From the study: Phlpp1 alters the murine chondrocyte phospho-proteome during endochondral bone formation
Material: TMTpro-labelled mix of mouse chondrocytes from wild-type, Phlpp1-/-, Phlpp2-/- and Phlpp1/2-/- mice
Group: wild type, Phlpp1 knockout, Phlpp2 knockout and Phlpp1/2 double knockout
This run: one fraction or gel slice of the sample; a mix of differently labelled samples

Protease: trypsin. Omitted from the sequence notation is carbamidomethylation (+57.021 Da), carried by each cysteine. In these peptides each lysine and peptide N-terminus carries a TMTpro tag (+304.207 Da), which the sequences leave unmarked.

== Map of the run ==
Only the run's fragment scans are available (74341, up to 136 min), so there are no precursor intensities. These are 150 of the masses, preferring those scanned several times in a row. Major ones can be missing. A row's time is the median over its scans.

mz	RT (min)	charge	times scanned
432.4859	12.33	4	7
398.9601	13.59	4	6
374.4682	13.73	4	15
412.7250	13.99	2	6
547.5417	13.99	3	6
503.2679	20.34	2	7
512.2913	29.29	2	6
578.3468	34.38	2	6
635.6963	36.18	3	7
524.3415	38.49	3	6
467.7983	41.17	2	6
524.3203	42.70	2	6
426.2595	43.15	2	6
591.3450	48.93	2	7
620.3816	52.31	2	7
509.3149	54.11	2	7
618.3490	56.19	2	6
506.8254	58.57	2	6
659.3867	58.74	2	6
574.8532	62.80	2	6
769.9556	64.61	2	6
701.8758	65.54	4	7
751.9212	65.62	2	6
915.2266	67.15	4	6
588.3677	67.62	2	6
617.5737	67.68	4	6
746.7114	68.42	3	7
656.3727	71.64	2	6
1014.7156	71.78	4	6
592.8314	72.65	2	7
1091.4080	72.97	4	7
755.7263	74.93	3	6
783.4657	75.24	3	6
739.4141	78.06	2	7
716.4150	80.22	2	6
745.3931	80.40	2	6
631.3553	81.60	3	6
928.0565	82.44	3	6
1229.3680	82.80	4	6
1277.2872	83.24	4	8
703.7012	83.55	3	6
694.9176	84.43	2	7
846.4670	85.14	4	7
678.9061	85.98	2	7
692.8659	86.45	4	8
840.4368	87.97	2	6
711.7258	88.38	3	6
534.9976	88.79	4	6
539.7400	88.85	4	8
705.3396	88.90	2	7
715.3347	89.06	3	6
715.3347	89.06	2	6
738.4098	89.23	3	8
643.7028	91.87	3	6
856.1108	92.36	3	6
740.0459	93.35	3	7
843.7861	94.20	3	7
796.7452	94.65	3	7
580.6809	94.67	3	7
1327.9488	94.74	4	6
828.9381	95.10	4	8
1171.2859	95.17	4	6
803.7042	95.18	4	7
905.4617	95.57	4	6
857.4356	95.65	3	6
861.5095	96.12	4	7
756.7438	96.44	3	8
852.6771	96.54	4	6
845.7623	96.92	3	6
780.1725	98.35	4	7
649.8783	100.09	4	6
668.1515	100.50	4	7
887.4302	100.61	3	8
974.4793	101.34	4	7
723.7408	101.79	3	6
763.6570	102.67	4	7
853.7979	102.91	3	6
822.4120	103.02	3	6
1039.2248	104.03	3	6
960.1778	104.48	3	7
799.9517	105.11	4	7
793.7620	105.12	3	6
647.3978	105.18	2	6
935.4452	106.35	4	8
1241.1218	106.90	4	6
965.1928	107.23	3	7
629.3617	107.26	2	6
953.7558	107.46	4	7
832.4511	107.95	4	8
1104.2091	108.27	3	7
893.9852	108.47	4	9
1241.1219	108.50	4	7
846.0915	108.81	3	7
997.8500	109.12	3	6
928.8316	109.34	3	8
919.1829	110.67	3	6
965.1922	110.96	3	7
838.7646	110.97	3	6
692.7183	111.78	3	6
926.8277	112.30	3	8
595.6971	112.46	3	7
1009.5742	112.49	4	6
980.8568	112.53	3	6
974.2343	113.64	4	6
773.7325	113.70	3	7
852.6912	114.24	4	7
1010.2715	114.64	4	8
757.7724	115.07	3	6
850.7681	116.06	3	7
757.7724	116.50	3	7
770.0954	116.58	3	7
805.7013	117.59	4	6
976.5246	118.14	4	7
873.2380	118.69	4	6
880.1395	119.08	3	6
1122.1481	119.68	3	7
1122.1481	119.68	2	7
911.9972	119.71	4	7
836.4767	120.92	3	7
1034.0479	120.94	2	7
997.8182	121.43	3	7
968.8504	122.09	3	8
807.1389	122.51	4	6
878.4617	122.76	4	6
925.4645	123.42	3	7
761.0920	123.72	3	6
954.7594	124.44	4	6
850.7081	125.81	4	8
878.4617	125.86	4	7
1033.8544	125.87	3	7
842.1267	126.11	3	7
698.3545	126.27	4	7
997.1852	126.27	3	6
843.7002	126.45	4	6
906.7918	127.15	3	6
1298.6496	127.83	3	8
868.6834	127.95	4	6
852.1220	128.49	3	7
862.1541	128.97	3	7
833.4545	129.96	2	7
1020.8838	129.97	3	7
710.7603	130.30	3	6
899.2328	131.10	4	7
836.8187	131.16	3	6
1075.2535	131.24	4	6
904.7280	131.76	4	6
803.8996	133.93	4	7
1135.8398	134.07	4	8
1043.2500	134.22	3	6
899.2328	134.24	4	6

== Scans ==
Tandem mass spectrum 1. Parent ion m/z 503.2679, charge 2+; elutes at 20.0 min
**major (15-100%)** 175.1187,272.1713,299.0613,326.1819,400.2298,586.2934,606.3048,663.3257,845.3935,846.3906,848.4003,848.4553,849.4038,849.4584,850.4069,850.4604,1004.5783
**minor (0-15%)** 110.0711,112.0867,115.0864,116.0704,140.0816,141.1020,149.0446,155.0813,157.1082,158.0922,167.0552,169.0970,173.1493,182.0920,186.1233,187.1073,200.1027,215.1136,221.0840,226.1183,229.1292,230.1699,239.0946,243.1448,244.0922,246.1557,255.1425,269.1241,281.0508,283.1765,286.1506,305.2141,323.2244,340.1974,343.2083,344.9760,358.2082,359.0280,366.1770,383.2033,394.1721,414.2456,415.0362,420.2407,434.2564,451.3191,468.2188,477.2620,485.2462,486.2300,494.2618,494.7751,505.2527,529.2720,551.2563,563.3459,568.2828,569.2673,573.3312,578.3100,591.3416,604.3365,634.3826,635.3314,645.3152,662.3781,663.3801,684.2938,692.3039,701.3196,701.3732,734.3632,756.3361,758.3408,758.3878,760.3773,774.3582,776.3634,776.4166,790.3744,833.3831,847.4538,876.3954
Peaks accounted for: y1 (175.1187), y2 (246.1557), y3 (343.2083), y4 (400.2298), y5 (529.2720), y6 (586.2934), b1 (420.2407), b2 (477.2620), b3 (606.3048), b4 (663.3257), b5 (760.3773), y1-H2O (157.1082), y1-NH3 (158.0922), y2-NH3 (229.1292), y3-NH3 (326.1819), y4-NH3 (383.2033), y6-H2O (568.2828), y6-NH3 (569.2673), b4-H2O (645.3152), a3 (578.3100), a4 (635.3314), parent-H2O++ (494.2618), GPA internal (226.1183), GEG internal (244.0922), imm(R-NH3) (112.0867), tag ion (305.2141)
Shortlist:
#1 DGEGPAR: 0.99

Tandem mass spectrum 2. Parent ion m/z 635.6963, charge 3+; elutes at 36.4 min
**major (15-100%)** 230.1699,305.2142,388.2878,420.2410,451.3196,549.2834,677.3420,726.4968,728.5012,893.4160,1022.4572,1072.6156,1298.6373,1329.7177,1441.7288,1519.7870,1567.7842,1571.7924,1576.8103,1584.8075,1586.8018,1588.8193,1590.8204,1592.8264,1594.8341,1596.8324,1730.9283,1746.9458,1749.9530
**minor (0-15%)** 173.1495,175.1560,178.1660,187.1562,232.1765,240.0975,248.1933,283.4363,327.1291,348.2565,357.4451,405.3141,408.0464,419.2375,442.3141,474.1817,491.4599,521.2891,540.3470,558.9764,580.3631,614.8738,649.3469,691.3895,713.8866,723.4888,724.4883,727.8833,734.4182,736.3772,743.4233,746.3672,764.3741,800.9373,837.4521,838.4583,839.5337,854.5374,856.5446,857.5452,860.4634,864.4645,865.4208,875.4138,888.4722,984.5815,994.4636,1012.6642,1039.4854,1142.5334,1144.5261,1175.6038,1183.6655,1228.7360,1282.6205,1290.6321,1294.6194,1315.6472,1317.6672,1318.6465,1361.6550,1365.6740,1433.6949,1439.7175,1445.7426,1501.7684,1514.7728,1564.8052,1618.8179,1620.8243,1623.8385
Peaks accounted for: y1 (451.3196), y2++ (442.3141), y3 (1012.6642), y5 (1228.7360), y5++ (614.8738), y7++ (743.4233), b1 (420.2410), b2 (549.2834), b3 (677.3420), b4 (764.3741), b5 (893.4160), b6 (1022.4572), b7++ (727.8833), y7-H2O++ (734.4182), b4-H2O (746.3672), b5-H2O (875.4138), a2 (521.2891), a3 (649.3469), a4 (736.3772), a5 (865.4208), a6 (994.4636), tag ion (305.2142)
Shortlist:
#1 DEQSEEKK: 0.99

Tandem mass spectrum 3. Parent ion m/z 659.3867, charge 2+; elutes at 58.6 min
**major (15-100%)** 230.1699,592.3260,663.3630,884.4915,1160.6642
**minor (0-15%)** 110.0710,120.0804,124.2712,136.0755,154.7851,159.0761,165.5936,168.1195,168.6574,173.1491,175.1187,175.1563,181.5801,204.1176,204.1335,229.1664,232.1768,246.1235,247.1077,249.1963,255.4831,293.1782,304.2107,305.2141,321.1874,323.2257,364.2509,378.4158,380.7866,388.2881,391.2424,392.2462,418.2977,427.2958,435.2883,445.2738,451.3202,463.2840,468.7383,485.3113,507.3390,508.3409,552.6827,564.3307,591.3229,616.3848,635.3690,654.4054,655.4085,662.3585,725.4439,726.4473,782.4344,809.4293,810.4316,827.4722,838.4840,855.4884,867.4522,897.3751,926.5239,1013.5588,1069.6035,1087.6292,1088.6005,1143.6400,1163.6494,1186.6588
Peaks accounted for: y1 (451.3202), y2 (508.3409), y3 (655.4085), y4 (726.4473), y5 (855.4884), y6 (926.5239), b1 (392.2462), b2 (463.2840), b3 (592.3260), b4 (663.3630), b5 (810.4316), b6 (867.4522), b2-H2O (445.2738), a1 (364.2509), a2 (435.2883), a3 (564.3307), a4 (635.3690), a5 (782.4344), imm(F) (120.0804), tag ion (305.2141)
Shortlist:
#1 SAEAFGK: 0.99

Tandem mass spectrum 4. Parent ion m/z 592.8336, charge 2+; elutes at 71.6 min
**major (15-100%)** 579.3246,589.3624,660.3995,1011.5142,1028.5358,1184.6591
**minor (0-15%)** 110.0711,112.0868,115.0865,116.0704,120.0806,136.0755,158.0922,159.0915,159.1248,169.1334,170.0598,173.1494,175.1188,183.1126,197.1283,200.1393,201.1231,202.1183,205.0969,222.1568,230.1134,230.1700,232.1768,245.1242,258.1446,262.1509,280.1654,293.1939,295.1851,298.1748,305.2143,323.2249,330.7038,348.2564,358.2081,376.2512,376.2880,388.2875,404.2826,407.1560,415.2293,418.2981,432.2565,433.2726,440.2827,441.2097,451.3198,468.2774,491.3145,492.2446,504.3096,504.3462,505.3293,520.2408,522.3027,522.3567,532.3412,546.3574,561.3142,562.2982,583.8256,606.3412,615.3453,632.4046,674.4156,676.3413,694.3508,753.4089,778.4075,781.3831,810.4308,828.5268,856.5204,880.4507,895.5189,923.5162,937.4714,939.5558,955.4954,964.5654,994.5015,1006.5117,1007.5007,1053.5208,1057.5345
Peaks accounted for: y1 (175.1188), y2 (262.1509), y4 (432.2565), y5 (579.3246), y6 (694.3508), y7 (781.3831), b1 (404.2826), b2 (491.3145), b3 (606.3412), b4 (753.4089), b5 (810.4308), b6 (923.5162), y1-NH3 (158.0922), y2-NH3 (245.1242), y3-NH3 (358.2081), y4-NH3 (415.2293), y5-H2O (561.3142), y5-NH3 (562.2982), y6-H2O (676.3413), a1 (376.2880), a6 (895.5189), parent-H2O++ (583.8256), parent (1184.6591), GLS internal (258.1446), SDFG internal (407.1560), imm(R-NH3) (112.0868), imm(F) (120.0806), tag ion (305.2143)
Shortlist:
#1 VSDFGLSR: 0.99

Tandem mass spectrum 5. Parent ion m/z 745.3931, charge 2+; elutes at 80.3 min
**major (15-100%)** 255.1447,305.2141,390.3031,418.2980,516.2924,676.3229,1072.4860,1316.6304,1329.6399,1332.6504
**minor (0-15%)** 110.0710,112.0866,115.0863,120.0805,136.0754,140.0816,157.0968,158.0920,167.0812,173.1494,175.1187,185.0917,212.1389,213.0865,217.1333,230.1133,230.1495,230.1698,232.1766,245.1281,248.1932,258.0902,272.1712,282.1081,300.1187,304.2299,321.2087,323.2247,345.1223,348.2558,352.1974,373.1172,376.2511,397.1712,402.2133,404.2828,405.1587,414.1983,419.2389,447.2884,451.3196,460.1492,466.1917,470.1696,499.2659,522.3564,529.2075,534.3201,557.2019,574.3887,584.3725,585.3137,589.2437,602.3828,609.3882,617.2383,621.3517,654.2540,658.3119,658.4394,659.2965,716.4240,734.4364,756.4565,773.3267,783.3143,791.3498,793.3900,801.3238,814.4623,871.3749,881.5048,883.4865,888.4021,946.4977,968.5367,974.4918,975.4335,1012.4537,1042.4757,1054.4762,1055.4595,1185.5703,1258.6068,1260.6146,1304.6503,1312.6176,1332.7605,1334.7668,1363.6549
Peaks accounted for: y1 (175.1187), y2 (272.1712), y3 (419.2389), y4 (516.2924), y5 (676.3229), y6 (791.3498), y7 (888.4021), y8 (975.4335), y9 (1072.4860), b1 (418.2980), b3 (602.3828), b5 (814.4623), b6 (974.4918), y1-NH3 (158.0920), y2-NH3 (255.1447), y3-NH3 (402.2133), y4-NH3 (499.2659), y5-NH3 (659.2965), y7-NH3 (871.3749), y9-H2O (1054.4762), y9-NH3 (1055.4595), b3-H2O (584.3725), a1 (390.3031), a3 (574.3887), a6 (946.4977), PS-CO internal (157.0968), PS-H2O internal (167.0812), PS internal (185.0917), PD internal (213.0865), PF-CO internal (217.1333), PF internal (245.1281), CP internal (258.0902), SPD-H2O internal (282.1081), SPD internal (300.1187), PDC internal (373.1172), PSPD internal (397.1712), CPF internal (405.1587), SPDC internal (460.1492), PDCP internal (470.1696), PSPDC internal (557.2019), PDCPF internal (617.2383), PSPDCP internal (654.2540), imm(R-NH3) (112.0866), imm(F) (120.0805), tag ion (305.2141)
Shortlist:
#1 LPSPDCPFPR: 0.99
Probable second peptide in the scan: AASSLFSAK, charge 2, m/z 745.45; its peaks: b2 (447.2884), y1 (451.3196), y2 (522.3564), b3 (534.3201), y3 (609.3882), b4 (621.3517), b5 (734.4364), y4 (756.4565), b6 (881.5048), b7 (968.5367)

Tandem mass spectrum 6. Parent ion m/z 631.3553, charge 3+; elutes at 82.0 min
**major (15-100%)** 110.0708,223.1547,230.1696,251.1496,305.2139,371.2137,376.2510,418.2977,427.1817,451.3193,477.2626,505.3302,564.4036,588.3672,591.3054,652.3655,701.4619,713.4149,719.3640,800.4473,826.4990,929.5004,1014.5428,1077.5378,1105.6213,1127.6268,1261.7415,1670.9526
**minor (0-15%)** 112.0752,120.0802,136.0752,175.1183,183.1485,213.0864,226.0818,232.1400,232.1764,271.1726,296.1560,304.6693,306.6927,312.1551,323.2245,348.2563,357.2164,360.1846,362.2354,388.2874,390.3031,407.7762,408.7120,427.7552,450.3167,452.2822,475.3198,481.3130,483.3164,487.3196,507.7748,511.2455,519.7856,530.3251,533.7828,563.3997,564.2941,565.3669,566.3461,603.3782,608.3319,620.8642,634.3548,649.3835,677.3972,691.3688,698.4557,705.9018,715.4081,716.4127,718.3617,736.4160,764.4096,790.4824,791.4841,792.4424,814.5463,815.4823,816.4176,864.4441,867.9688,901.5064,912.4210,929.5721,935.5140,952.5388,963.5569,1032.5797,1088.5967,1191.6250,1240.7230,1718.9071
Peaks accounted for: y1 (451.3193), y2 (566.3461), y3 (713.4149), y4 (826.4990), y5 (963.5569), b1 (362.2354), b2 (477.2626), b3 (591.3054), b4 (719.3640), b5 (816.4176), b6 (929.5004), b7++ (533.7828), a4 (691.3688), a6 (901.5064), imm(H) (110.0708), imm(F) (120.0802), tag ion (305.2139)
Shortlist:
#1 GDNQPLHIFDK: 0.99

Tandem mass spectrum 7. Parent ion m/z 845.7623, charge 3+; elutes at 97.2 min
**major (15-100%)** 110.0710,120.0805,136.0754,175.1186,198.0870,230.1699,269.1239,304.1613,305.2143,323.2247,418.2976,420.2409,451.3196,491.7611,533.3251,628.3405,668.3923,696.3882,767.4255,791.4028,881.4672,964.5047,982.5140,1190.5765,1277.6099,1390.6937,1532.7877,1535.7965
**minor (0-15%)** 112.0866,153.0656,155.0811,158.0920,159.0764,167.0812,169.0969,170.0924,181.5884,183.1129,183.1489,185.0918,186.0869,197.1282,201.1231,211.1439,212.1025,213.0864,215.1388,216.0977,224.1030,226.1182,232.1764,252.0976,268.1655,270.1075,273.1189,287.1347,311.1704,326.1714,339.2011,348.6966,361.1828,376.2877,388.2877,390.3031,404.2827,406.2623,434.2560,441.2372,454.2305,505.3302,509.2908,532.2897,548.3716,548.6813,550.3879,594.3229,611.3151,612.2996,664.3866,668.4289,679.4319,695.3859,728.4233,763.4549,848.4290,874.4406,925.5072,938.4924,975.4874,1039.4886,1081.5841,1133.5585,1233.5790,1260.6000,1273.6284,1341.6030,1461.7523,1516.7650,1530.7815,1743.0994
Peaks accounted for: y1 (175.1186), y3 (361.1828), y6 (628.3405), y7 (791.4028), y9 (1039.4886), y13 (1341.6030), b1 (420.2409), b2 (533.3251), b3 (696.3882), b4 (767.4255), b5 (881.4672), b6 (982.5140), b7 (1081.5841), y1-NH3 (158.0920), y2-NH3 (273.1189), y6-NH3 (611.3151), y8-CH4SO (874.4406), y9-CH4SO (975.4874), y11-CH4SO (1133.5585), y12-CH4SO (1190.5765), y13-CH4SO (1277.6099), y14-CH4SO (1390.6937), b6-H2O (964.5047), a2 (505.3302), a3 (668.3923), PG internal (155.0811), GT internal (159.0764), TV-H2O internal (183.1129), AN internal (186.0869), NT-H2O internal (198.0870), TV internal (201.1231), NT internal (216.0977), PGI internal (268.1655), ANT-H2O internal (269.1239), ANT internal (287.1347), PGIA internal (339.2011), PGIAD internal (454.2305), imm(R-NH3) (112.0866), imm(Y) (136.0754), tag ion (305.2143)
Shortlist:
#1 DLYANTVLSGGTTM(ox)YPGIADR: 0.50
#2 DLYANTVLSGGTTM(ox)YPGLADR: 0.50

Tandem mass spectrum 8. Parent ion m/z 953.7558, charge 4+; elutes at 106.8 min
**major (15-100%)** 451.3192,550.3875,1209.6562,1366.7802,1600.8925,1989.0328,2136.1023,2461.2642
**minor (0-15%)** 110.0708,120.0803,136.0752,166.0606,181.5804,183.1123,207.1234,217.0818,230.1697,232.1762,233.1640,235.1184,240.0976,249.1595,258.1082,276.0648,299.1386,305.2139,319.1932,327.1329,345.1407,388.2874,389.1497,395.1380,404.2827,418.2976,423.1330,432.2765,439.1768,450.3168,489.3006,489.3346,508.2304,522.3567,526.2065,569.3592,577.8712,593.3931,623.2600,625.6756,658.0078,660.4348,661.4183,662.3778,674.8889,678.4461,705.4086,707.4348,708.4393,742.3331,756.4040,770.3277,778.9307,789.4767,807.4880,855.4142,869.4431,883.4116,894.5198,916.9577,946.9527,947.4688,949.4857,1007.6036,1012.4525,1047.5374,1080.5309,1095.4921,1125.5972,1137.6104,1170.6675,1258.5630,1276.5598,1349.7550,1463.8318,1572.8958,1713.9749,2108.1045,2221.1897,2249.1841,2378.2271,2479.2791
Peaks accounted for: y1 (451.3192), y2 (550.3875), y3 (678.4461), y4 (807.4880), y5 (894.5198), y6 (1007.6036), y7 (1170.6675), b1 (418.2976), b2 (489.3346), b4 (705.4086), b5++ (569.3592), b7 (1366.7802), b8 (1463.8318), b9 (1600.8925), b10 (1713.9749), b12 (1989.0328), b13 (2136.1023), b14 (2249.1841), b15 (2378.2271), b16 (2479.2791), y3-H2O (660.4348), y3-NH3 (661.4183), y4-H2O (789.4767), b7-NH3 (1349.7550), b7-H2O++ (674.8889), b16-H2O (2461.2642), a9 (1572.8958), a13 (2108.1045), a14 (2221.1897), PH-CO internal (207.1234), TD internal (217.0818), PH internal (235.1184), EQ-H2O internal (240.0976), EQ internal (258.1082), CD internal (276.0648), YY-CO internal (299.1386), YY internal (327.1329), SEQ internal (345.1407), LCD internal (389.1497), CDF internal (423.1330), PHLC internal (508.2304), HLCD internal (526.2065), PHLCD internal (623.2600), DKN internal (662.3778), PHLCDF internal (770.3277), imm(H) (110.0708), imm(F) (120.0803), imm(Y) (136.0752), tag ion (305.2139)
Shortlist:
#1 LATDKNDPHLCDFIETYYLSEQVK: 0.99

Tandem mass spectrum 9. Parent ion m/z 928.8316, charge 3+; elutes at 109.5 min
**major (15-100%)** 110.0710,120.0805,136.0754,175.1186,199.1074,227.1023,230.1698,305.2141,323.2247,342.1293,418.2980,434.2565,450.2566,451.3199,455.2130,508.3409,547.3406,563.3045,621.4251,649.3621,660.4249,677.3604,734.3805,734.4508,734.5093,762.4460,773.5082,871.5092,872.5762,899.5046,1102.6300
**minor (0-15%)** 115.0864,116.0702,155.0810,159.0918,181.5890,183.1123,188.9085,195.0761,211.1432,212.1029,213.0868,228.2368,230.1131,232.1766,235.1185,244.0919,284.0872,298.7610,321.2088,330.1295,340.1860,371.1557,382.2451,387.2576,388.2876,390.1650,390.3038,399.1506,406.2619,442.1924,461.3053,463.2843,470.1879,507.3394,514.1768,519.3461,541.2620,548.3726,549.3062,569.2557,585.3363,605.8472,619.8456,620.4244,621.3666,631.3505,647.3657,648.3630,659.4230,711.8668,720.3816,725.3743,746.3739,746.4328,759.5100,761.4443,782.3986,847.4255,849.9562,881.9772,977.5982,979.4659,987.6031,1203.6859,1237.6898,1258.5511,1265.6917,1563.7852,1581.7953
Peaks accounted for: y1 (451.3199), y2 (508.3409), y3 (621.4251), y4 (734.5093), y7 (977.5982), y9 (1203.6859), b1 (434.2565), b2 (547.3406), b3 (660.4249), b4 (773.5082), b5 (872.5762), b6 (987.6031), b7 (1102.6300), b8 (1265.6917), b11 (1581.7953), b11-H2O (1563.7852), a1 (406.2619), a2 (519.3461), DGA internal (244.0919), VDD internal (330.1295), DPE internal (342.1293), PEDG internal (399.1506), PEDGA internal (470.1879), imm(Y) (136.0754), tag ion (305.2141)
Shortlist:
#1 EIILVDDYSNDPEDGALLGK: 0.99

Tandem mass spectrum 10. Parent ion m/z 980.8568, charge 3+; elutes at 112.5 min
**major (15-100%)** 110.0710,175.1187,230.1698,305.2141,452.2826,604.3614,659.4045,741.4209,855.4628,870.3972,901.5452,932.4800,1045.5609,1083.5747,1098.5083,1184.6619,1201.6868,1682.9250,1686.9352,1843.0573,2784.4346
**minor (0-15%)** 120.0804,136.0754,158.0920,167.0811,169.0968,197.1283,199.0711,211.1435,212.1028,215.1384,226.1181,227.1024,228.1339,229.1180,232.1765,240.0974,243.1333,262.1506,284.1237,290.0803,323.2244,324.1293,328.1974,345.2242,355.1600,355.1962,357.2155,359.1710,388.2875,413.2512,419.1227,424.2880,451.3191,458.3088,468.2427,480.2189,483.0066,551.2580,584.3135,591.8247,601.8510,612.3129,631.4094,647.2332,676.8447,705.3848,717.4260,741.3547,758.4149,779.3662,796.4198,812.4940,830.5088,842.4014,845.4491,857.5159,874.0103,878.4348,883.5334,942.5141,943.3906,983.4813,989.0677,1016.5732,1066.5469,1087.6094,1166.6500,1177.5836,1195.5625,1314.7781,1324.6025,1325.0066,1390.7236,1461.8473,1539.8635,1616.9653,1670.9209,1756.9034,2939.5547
Peaks accounted for: y1 (175.1187), y3 (345.2242), y4 (458.3088), y7 (717.4260), y8 (830.5088), y9 (901.5452), y10 (1016.5732), y11 (1087.6094), y12 (1184.6619), y13 (1616.9653), y15 (1843.0573), b1 (452.2826), b2 (612.3129), b3 (741.3547), b4 (870.3972), b5 (983.4813), b6 (1098.5083), b7 (1195.5625), b8 (1324.6025), b9 (1756.9034), y1-NH3 (158.0920), y3-NH3 (328.1974), y8-H2O (812.4940), y9-H2O (883.5334), y12-H2O (1166.6500), a1 (424.2880), a2 (584.3135), a4 (842.4014), PA internal (169.0968), EL-CO internal (215.1384), PE internal (227.1024), LD internal (229.1180), EL internal (243.1333), PAD internal (284.1237), CE internal (290.0803), PADA internal (355.1600), ALAT internal (357.2155), CEE internal (419.1227), PADAL internal (468.2427), PEK internal (659.4045), PEKPAD internal (942.5141), imm(F) (120.0804), tag ion (305.2141)
Shortlist:
#1 FCEELDPEKPADALATSLGLR: 0.99

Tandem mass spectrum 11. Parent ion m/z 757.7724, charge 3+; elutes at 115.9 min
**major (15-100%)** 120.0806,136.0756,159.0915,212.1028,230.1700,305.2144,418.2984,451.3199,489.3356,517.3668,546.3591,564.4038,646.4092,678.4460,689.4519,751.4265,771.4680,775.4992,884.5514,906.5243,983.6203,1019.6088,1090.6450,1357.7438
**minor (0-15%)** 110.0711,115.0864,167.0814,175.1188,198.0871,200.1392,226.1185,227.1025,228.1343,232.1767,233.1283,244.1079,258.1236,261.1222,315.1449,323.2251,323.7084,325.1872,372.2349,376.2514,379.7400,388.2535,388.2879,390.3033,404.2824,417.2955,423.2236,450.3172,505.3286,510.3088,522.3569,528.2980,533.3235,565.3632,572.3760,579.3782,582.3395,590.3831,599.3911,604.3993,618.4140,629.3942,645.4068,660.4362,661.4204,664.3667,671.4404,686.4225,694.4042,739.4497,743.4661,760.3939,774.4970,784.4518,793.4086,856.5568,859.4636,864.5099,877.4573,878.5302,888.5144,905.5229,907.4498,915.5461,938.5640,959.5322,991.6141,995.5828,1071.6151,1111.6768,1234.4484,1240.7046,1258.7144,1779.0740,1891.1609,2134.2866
Peaks accounted for: y1 (451.3199), y2 (564.4038), y3 (678.4460), y4 (775.4992), y4++ (388.2535), y5 (938.5640), y6 (995.5828), b1 (418.2984), b2 (517.3668), b3 (646.4092), b4 (743.4661), b5 (906.5243), b6 (1019.6088), b7 (1090.6450), y3-H2O (660.4362), y3-NH3 (661.4204), y4-NH3++ (379.7400), b5-H2O (888.5144), b8-H2O (1258.7144), a1 (390.3033), a3 (618.4140), a5 (878.5302), a6 (991.6141), NL-CO internal (200.1392), PN internal (212.1028), EP internal (227.1025), NL internal (228.1343), PY-CO internal (233.1283), WG internal (244.1079), AW internal (258.1236), PY internal (261.1222), AWG internal (315.1449), PNL internal (325.1872), imm(Y) (136.0756), imm(W) (159.0915), tag ion (305.2144)
Shortlist:
#1 IVEPYIAWGYPNLK: 0.99

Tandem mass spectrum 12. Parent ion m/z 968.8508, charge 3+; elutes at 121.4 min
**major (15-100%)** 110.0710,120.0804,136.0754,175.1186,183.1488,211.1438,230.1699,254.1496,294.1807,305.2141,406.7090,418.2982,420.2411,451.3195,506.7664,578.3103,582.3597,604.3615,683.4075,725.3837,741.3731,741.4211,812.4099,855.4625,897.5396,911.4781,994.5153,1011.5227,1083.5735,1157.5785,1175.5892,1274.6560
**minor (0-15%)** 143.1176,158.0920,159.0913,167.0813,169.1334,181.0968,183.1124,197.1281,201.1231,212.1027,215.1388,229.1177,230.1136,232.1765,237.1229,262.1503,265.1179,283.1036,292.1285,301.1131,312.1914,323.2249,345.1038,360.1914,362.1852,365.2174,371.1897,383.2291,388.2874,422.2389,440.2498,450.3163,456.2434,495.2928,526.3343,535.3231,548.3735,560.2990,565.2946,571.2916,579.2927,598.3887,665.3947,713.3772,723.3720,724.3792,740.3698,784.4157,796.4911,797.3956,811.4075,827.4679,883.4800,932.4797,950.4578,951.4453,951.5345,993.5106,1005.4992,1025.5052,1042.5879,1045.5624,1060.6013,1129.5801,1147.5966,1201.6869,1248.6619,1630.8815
Peaks accounted for: y1 (451.3195), y2 (582.3597), y3 (683.4075), y4 (796.4911), y5 (897.5396), y6 (1060.6013), y8 (1248.6619), y12 (1630.8815), b1 (420.2411), b3 (578.3103), b4 (741.3731), b5 (812.4099), b6 (911.4781), b8 (1175.5892), b9 (1274.6560), y3-H2O (665.3947), y6-H2O (1042.5879), b3-H2O (560.2990), b7-H2O (994.5153), b8-H2O (1157.5785), a4 (713.3772), a5 (784.4157), a6 (883.4800), a8 (1147.5966), VP-CO internal (169.1334), VT-H2O internal (183.1124), PL-CO internal (183.1488), VP internal (197.1281), VT internal (201.1231), PL internal (211.1438), TAG-H2O internal (212.1027), LT internal (215.1388), TAG internal (230.1136), TY-CO internal (237.1229), TY internal (265.1179), PLT-H2O internal (294.1807), PLT internal (312.1914), YVP internal (360.1914), PLTA internal (383.2291), PLTAG internal (440.2498), PLTAGM internal (571.2916), imm(Y) (136.0754), tag ion (305.2141)
Shortlist:
#1 DGTYAVTYVPLTAGMYTLTMK: 0.99

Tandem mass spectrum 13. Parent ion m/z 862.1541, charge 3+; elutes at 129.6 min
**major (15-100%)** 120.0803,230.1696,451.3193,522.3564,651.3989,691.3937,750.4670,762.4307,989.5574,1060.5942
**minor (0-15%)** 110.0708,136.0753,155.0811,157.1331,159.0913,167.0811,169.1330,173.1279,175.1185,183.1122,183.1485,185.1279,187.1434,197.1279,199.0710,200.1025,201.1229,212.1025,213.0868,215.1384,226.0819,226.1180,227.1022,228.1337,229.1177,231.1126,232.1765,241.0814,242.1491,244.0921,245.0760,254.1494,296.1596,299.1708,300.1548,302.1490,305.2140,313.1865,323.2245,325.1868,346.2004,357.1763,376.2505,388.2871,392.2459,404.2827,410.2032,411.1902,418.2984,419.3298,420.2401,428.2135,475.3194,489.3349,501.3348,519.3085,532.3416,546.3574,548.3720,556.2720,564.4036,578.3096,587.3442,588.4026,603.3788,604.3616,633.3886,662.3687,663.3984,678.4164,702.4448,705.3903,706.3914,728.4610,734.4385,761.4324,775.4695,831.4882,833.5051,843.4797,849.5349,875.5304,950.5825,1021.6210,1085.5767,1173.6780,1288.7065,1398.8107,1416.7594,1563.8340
Peaks accounted for: y1 (451.3193), y2 (522.3564), y3 (651.3989), y4 (750.4670), y5 (849.5349), y6 (950.5825), y7 (1021.6210), y10++ (706.3914), b1 (392.2459), b3 (578.3096), b4 (691.3937), b5 (762.4307), b7 (989.5574), b8 (1060.5942), b9 (1173.6780), b10 (1288.7065), b11 (1416.7594), b12 (1563.8340), y3-H2O (633.3886), a4 (663.3984), a5 (734.4385), LA-CO internal (157.1331), TV-CO internal (173.1279), TV-H2O internal (183.1122), LA internal (185.1279), QA internal (200.1025), TV internal (201.1229), VQ internal (228.1337), LD internal (229.1177), DQ internal (244.0921), AVQ internal (299.1708), GEL internal (300.1548), QAL internal (313.1865), LDQ internal (357.1763), QALD internal (428.2135), imm(F) (120.0803), tag ion (305.2140)
Shortlist:
#1 SGELAVQALDQFATVVEAK: 0.99

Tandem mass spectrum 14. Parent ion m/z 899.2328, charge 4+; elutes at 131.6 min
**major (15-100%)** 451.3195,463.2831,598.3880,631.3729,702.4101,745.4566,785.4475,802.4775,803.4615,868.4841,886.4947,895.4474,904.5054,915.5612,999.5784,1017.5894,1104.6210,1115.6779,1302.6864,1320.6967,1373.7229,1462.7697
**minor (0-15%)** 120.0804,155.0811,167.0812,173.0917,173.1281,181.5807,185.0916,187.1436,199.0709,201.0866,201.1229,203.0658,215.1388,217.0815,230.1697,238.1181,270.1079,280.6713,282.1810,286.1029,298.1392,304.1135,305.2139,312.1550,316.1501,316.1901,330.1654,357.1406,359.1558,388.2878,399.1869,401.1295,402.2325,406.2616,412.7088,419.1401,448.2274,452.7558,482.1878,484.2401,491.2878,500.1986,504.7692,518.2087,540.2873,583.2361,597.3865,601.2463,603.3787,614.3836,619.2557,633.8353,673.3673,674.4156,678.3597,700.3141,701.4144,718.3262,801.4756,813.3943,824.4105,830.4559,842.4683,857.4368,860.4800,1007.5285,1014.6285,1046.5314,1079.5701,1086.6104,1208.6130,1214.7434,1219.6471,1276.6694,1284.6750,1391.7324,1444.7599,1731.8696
Peaks accounted for: y1 (451.3195), y2 (598.3880), y3 (745.4566), y4 (802.4775), y5 (915.5612), y6 (1014.6285), y7 (1115.6779), y8 (1214.7434), b1 (406.2616), b2 (463.2831), b4 (631.3729), b5 (702.4101), b6 (803.4615), b7 (904.5054), b8 (1017.5894), b9 (1104.6210), b10 (1219.6471), b11 (1320.6967), b12 (1391.7324), b13 (1462.7697), b6-H2O (785.4475), b7-H2O (886.4947), b8-H2O (999.5784), b9-H2O (1086.6104), b11-H2O (1302.6864), b12-H2O (1373.7229), b13-H2O (1444.7599), b16-H2O (1731.8696), a4 (603.3787), a5 (674.4156), GP internal (155.0811), AT internal (173.0917), LS-CO internal (173.1281), TL-CO internal (187.1436), DT-H2O internal (199.0709), AE internal (201.0866), LS internal (201.1229), SD internal (203.0658), TL internal (215.1388), DT internal (217.0815), SDT-H2O internal (286.1029), LSD-H2O internal (298.1392), SDT internal (304.1135), ESL-H2O internal (312.1550), LSD internal (316.1501), ESL internal (330.1654), DTAA internal (359.1558), DSSE internal (419.1401), imm(F) (120.0804), tag ion (305.2139)
Shortlist:
#1 TGPAATTLSDTAAAESLVDSSEVTVIGFFK: 0.99

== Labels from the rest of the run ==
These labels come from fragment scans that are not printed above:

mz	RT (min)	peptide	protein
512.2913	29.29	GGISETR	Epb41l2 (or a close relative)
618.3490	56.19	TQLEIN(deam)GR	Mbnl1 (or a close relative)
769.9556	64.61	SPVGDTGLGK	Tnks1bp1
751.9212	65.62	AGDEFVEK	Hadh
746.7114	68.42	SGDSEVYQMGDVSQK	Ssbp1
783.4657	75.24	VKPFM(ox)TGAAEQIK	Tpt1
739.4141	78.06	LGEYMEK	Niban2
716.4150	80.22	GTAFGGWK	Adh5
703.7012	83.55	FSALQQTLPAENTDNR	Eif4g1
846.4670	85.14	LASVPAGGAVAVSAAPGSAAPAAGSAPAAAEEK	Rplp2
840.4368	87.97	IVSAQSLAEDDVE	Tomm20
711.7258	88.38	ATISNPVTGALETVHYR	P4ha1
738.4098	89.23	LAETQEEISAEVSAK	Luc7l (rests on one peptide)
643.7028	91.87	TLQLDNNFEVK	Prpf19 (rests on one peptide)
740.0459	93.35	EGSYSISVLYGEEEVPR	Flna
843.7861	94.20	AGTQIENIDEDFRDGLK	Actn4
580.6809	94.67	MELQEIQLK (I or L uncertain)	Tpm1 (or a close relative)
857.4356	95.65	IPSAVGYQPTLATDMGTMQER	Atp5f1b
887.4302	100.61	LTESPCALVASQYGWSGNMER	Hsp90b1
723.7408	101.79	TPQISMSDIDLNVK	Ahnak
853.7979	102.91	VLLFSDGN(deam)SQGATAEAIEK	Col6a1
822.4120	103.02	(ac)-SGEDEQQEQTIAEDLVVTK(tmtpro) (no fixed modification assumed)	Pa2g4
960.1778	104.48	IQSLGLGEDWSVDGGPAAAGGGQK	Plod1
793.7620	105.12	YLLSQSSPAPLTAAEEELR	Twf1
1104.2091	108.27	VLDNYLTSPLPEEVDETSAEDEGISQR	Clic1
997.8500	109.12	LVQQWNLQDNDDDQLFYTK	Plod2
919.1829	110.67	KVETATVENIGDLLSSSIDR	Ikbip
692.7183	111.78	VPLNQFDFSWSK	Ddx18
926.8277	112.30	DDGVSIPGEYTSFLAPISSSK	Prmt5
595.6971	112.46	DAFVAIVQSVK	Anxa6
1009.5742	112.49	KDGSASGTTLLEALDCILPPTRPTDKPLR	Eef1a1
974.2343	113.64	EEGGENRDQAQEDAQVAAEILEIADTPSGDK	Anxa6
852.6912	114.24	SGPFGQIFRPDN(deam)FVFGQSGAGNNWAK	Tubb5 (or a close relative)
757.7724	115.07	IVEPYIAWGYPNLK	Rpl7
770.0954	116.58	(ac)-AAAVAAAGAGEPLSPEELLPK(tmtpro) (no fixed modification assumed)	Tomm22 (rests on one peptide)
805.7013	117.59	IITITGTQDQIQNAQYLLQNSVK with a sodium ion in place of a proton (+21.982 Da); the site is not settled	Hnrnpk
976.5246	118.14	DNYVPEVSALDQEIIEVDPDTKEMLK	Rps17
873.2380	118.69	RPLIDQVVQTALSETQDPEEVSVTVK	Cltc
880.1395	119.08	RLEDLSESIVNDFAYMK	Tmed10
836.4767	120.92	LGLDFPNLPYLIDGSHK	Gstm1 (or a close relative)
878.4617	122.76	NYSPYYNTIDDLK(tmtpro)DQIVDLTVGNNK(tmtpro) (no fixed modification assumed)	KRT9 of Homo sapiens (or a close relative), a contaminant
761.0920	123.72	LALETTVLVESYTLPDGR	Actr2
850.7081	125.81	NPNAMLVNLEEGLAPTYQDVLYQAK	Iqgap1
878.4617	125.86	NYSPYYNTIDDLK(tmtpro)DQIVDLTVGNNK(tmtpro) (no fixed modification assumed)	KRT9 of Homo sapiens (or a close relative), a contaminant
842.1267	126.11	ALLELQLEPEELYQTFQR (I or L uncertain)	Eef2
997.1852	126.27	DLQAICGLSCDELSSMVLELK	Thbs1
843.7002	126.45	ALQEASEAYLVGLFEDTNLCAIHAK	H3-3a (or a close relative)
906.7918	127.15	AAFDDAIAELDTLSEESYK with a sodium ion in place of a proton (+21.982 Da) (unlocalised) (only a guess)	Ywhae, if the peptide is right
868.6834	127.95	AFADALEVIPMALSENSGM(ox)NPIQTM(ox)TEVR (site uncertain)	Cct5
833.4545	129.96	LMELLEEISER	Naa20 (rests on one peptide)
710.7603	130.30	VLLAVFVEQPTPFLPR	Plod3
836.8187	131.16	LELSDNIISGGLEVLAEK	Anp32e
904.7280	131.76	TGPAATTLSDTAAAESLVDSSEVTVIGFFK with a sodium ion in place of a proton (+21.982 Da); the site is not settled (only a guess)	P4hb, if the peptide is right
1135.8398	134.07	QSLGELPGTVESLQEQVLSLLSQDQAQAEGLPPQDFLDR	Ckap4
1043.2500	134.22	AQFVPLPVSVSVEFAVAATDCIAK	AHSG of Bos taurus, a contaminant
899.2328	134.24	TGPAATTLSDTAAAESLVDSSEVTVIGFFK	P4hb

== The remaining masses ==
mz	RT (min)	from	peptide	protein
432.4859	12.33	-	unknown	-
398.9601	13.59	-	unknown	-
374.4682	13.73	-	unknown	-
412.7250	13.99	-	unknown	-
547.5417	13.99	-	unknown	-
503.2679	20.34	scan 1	DGEGPAR	Sumf2
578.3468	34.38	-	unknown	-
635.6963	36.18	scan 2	DEQSEEKK	Myh9
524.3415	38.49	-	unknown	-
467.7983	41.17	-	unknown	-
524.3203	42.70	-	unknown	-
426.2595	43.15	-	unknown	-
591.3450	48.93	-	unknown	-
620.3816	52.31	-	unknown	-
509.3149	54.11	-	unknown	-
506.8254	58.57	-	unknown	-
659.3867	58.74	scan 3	SAEAFGK	Trim28
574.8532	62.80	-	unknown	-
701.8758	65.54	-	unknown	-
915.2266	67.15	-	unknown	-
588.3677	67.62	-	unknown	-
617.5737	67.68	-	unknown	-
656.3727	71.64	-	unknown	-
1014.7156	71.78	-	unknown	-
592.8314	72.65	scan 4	VSDFGLSR	Epha2 (or a close relative)
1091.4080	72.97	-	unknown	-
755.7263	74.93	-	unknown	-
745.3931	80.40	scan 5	LPSPDCPFPR	Ccn2
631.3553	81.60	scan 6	GDNQPLHIFDK	Ppwd1
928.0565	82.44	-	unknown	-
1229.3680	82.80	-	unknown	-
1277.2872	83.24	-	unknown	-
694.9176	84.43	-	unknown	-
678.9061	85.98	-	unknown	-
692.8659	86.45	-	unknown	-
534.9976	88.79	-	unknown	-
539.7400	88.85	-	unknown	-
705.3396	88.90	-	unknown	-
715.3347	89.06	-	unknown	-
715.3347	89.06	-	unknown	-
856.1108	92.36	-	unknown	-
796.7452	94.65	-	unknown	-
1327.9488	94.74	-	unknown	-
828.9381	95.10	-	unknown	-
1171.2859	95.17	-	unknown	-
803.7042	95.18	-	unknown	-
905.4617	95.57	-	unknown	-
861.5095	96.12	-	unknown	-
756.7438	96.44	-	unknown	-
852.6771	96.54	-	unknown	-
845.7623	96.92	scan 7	DLYANTVLSGGTTM(ox)YPGIADR (I or L uncertain)	Actg1 (or a close relative)
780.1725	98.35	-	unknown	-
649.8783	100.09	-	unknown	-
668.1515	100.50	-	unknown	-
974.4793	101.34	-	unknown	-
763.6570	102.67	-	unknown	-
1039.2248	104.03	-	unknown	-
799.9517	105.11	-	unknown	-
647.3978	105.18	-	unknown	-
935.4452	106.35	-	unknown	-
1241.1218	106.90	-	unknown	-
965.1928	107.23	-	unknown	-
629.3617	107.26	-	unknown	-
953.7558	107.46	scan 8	LATDKNDPHLCDFIETYYLSEQVK	Fth1
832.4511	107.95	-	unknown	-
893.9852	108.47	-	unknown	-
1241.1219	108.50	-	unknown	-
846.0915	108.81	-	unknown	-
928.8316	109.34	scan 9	EIILVDDYSNDPEDGALLGK	Galnt2
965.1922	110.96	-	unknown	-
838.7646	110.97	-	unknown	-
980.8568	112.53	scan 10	FCEELDPEKPADALATSLGLR	Hpf1
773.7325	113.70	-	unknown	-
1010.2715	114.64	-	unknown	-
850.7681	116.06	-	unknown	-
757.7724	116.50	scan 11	IVEPYIAWGYPNLK	Rpl7
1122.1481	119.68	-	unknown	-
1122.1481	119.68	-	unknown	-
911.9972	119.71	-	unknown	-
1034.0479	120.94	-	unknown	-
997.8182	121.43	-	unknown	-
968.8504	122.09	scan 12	DGTYAVTYVPLTAGMYTLTMK	Flnb
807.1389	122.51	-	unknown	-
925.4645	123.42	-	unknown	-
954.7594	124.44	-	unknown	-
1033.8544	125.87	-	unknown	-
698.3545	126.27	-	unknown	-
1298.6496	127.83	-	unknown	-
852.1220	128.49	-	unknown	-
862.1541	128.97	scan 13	SGELAVQALDQFATVVEAK	Acadvl
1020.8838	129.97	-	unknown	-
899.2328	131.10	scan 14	TGPAATTLSDTAAAESLVDSSEVTVIGFFK	P4hb
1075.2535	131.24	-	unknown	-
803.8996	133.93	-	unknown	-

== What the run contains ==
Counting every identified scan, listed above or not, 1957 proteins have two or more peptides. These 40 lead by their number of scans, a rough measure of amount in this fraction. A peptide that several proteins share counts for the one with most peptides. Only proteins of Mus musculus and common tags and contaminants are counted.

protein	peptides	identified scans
Collagen alpha-1(II) chain (Col2a1, P28481)	46	156
AHNAK nucleoprotein (Ahnak, E9Q616)	53	149
Myosin-9 (Myh9, Q8VDD5)	41	144
Actin, cytoplasmic 2 (Actg1, P63260) (or a close relative)	20	136
Elongation factor 1-alpha 1 (Eef1a1, P10126)	21	125
Protein disulfide-isomerase (P4hb, P09103)	23	108
Plectin (Plec, Q9QXS1)	43	106
Pyruvate kinase PKM (Pkm, P52480)	22	105
Collagen alpha-3(VI) chain (Col6a3, E9PWQ3)	29	95
Clathrin heavy chain 1 (Cltc, Q68FD5)	27	93
Keratin, type II cytoskeletal 1 (KRT1, P04264, Homo sapiens), a common contaminant	28	90
Vimentin (Vim, P20152)	18	86
Endoplasmic reticulum chaperone BiP (Hspa5, P20029)	23	84
Filamin-B (Flnb, Q80X90)	28	83
Alpha-enolase (Eno1, P17182)	20	83
Calreticulin (Calr, P14211)	12	82
Ras GTPase-activating-like protein IQGAP1 (Iqgap1, Q9JKF1)	21	77
Cytoplasmic dynein 1 heavy chain 1 (Dync1h1, Q9JHU4)	38	76
Peptidyl-prolyl cis-trans isomerase A (Ppia, P17742)	9	70
Endoplasmin (Hsp90b1, P08113)	21	68
Transitional endoplasmic reticulum ATPase (Vcp, Q01853)	20	67
Annexin A5 (Anxa5, P48036)	18	66
Keratin, type I cytoskeletal 9 (KRT9, P35527, Homo sapiens), a common contaminant	17	66
Heat shock cognate 71 kDa protein (Hspa8, P63017)	18	64
Profilin-1 (Pfn1, P62962)	6	64
Filamin-A (Flna, Q8BTM8)	22	63
Glyceraldehyde-3-phosphate dehydrogenase (Gapdh, P16858)	15	60
Collagen alpha-1(XI) chain (Col11a1, Q61245)	18	58
Heat shock protein HSP 90-beta (Hsp90ab1, P11499)	21	53
Talin-1 (Tln1, P26039)	21	53
Moesin (Msn, P26041)	19	53
Albumin (ALB, P02769, Bos taurus), a common contaminant	18	52
Annexin A6 (Anxa6, P14824)	16	52
Heterogeneous nuclear ribonucleoprotein K (Hnrnpk, P61979)	8	51
Cytoskeleton-associated protein 4 (Ckap4, Q8BMK4)	13	50
ATP synthase F(1) complex catalytic subunit beta, mitochondrial (Atp5f1b, P56480)	11	49
Alpha-actinin-4 (Actn4, P57780)	15	48
Heterogeneous nuclear ribonucleoprotein A1 (Hnrnpa1, P49312)	12	48
Prolyl 4-hydroxylase subunit alpha-1 (P4ha1, Q60715)	15	47
Alpha-2-HS-glycoprotein (AHSG, P12763, Bos taurus), a common contaminant	7	47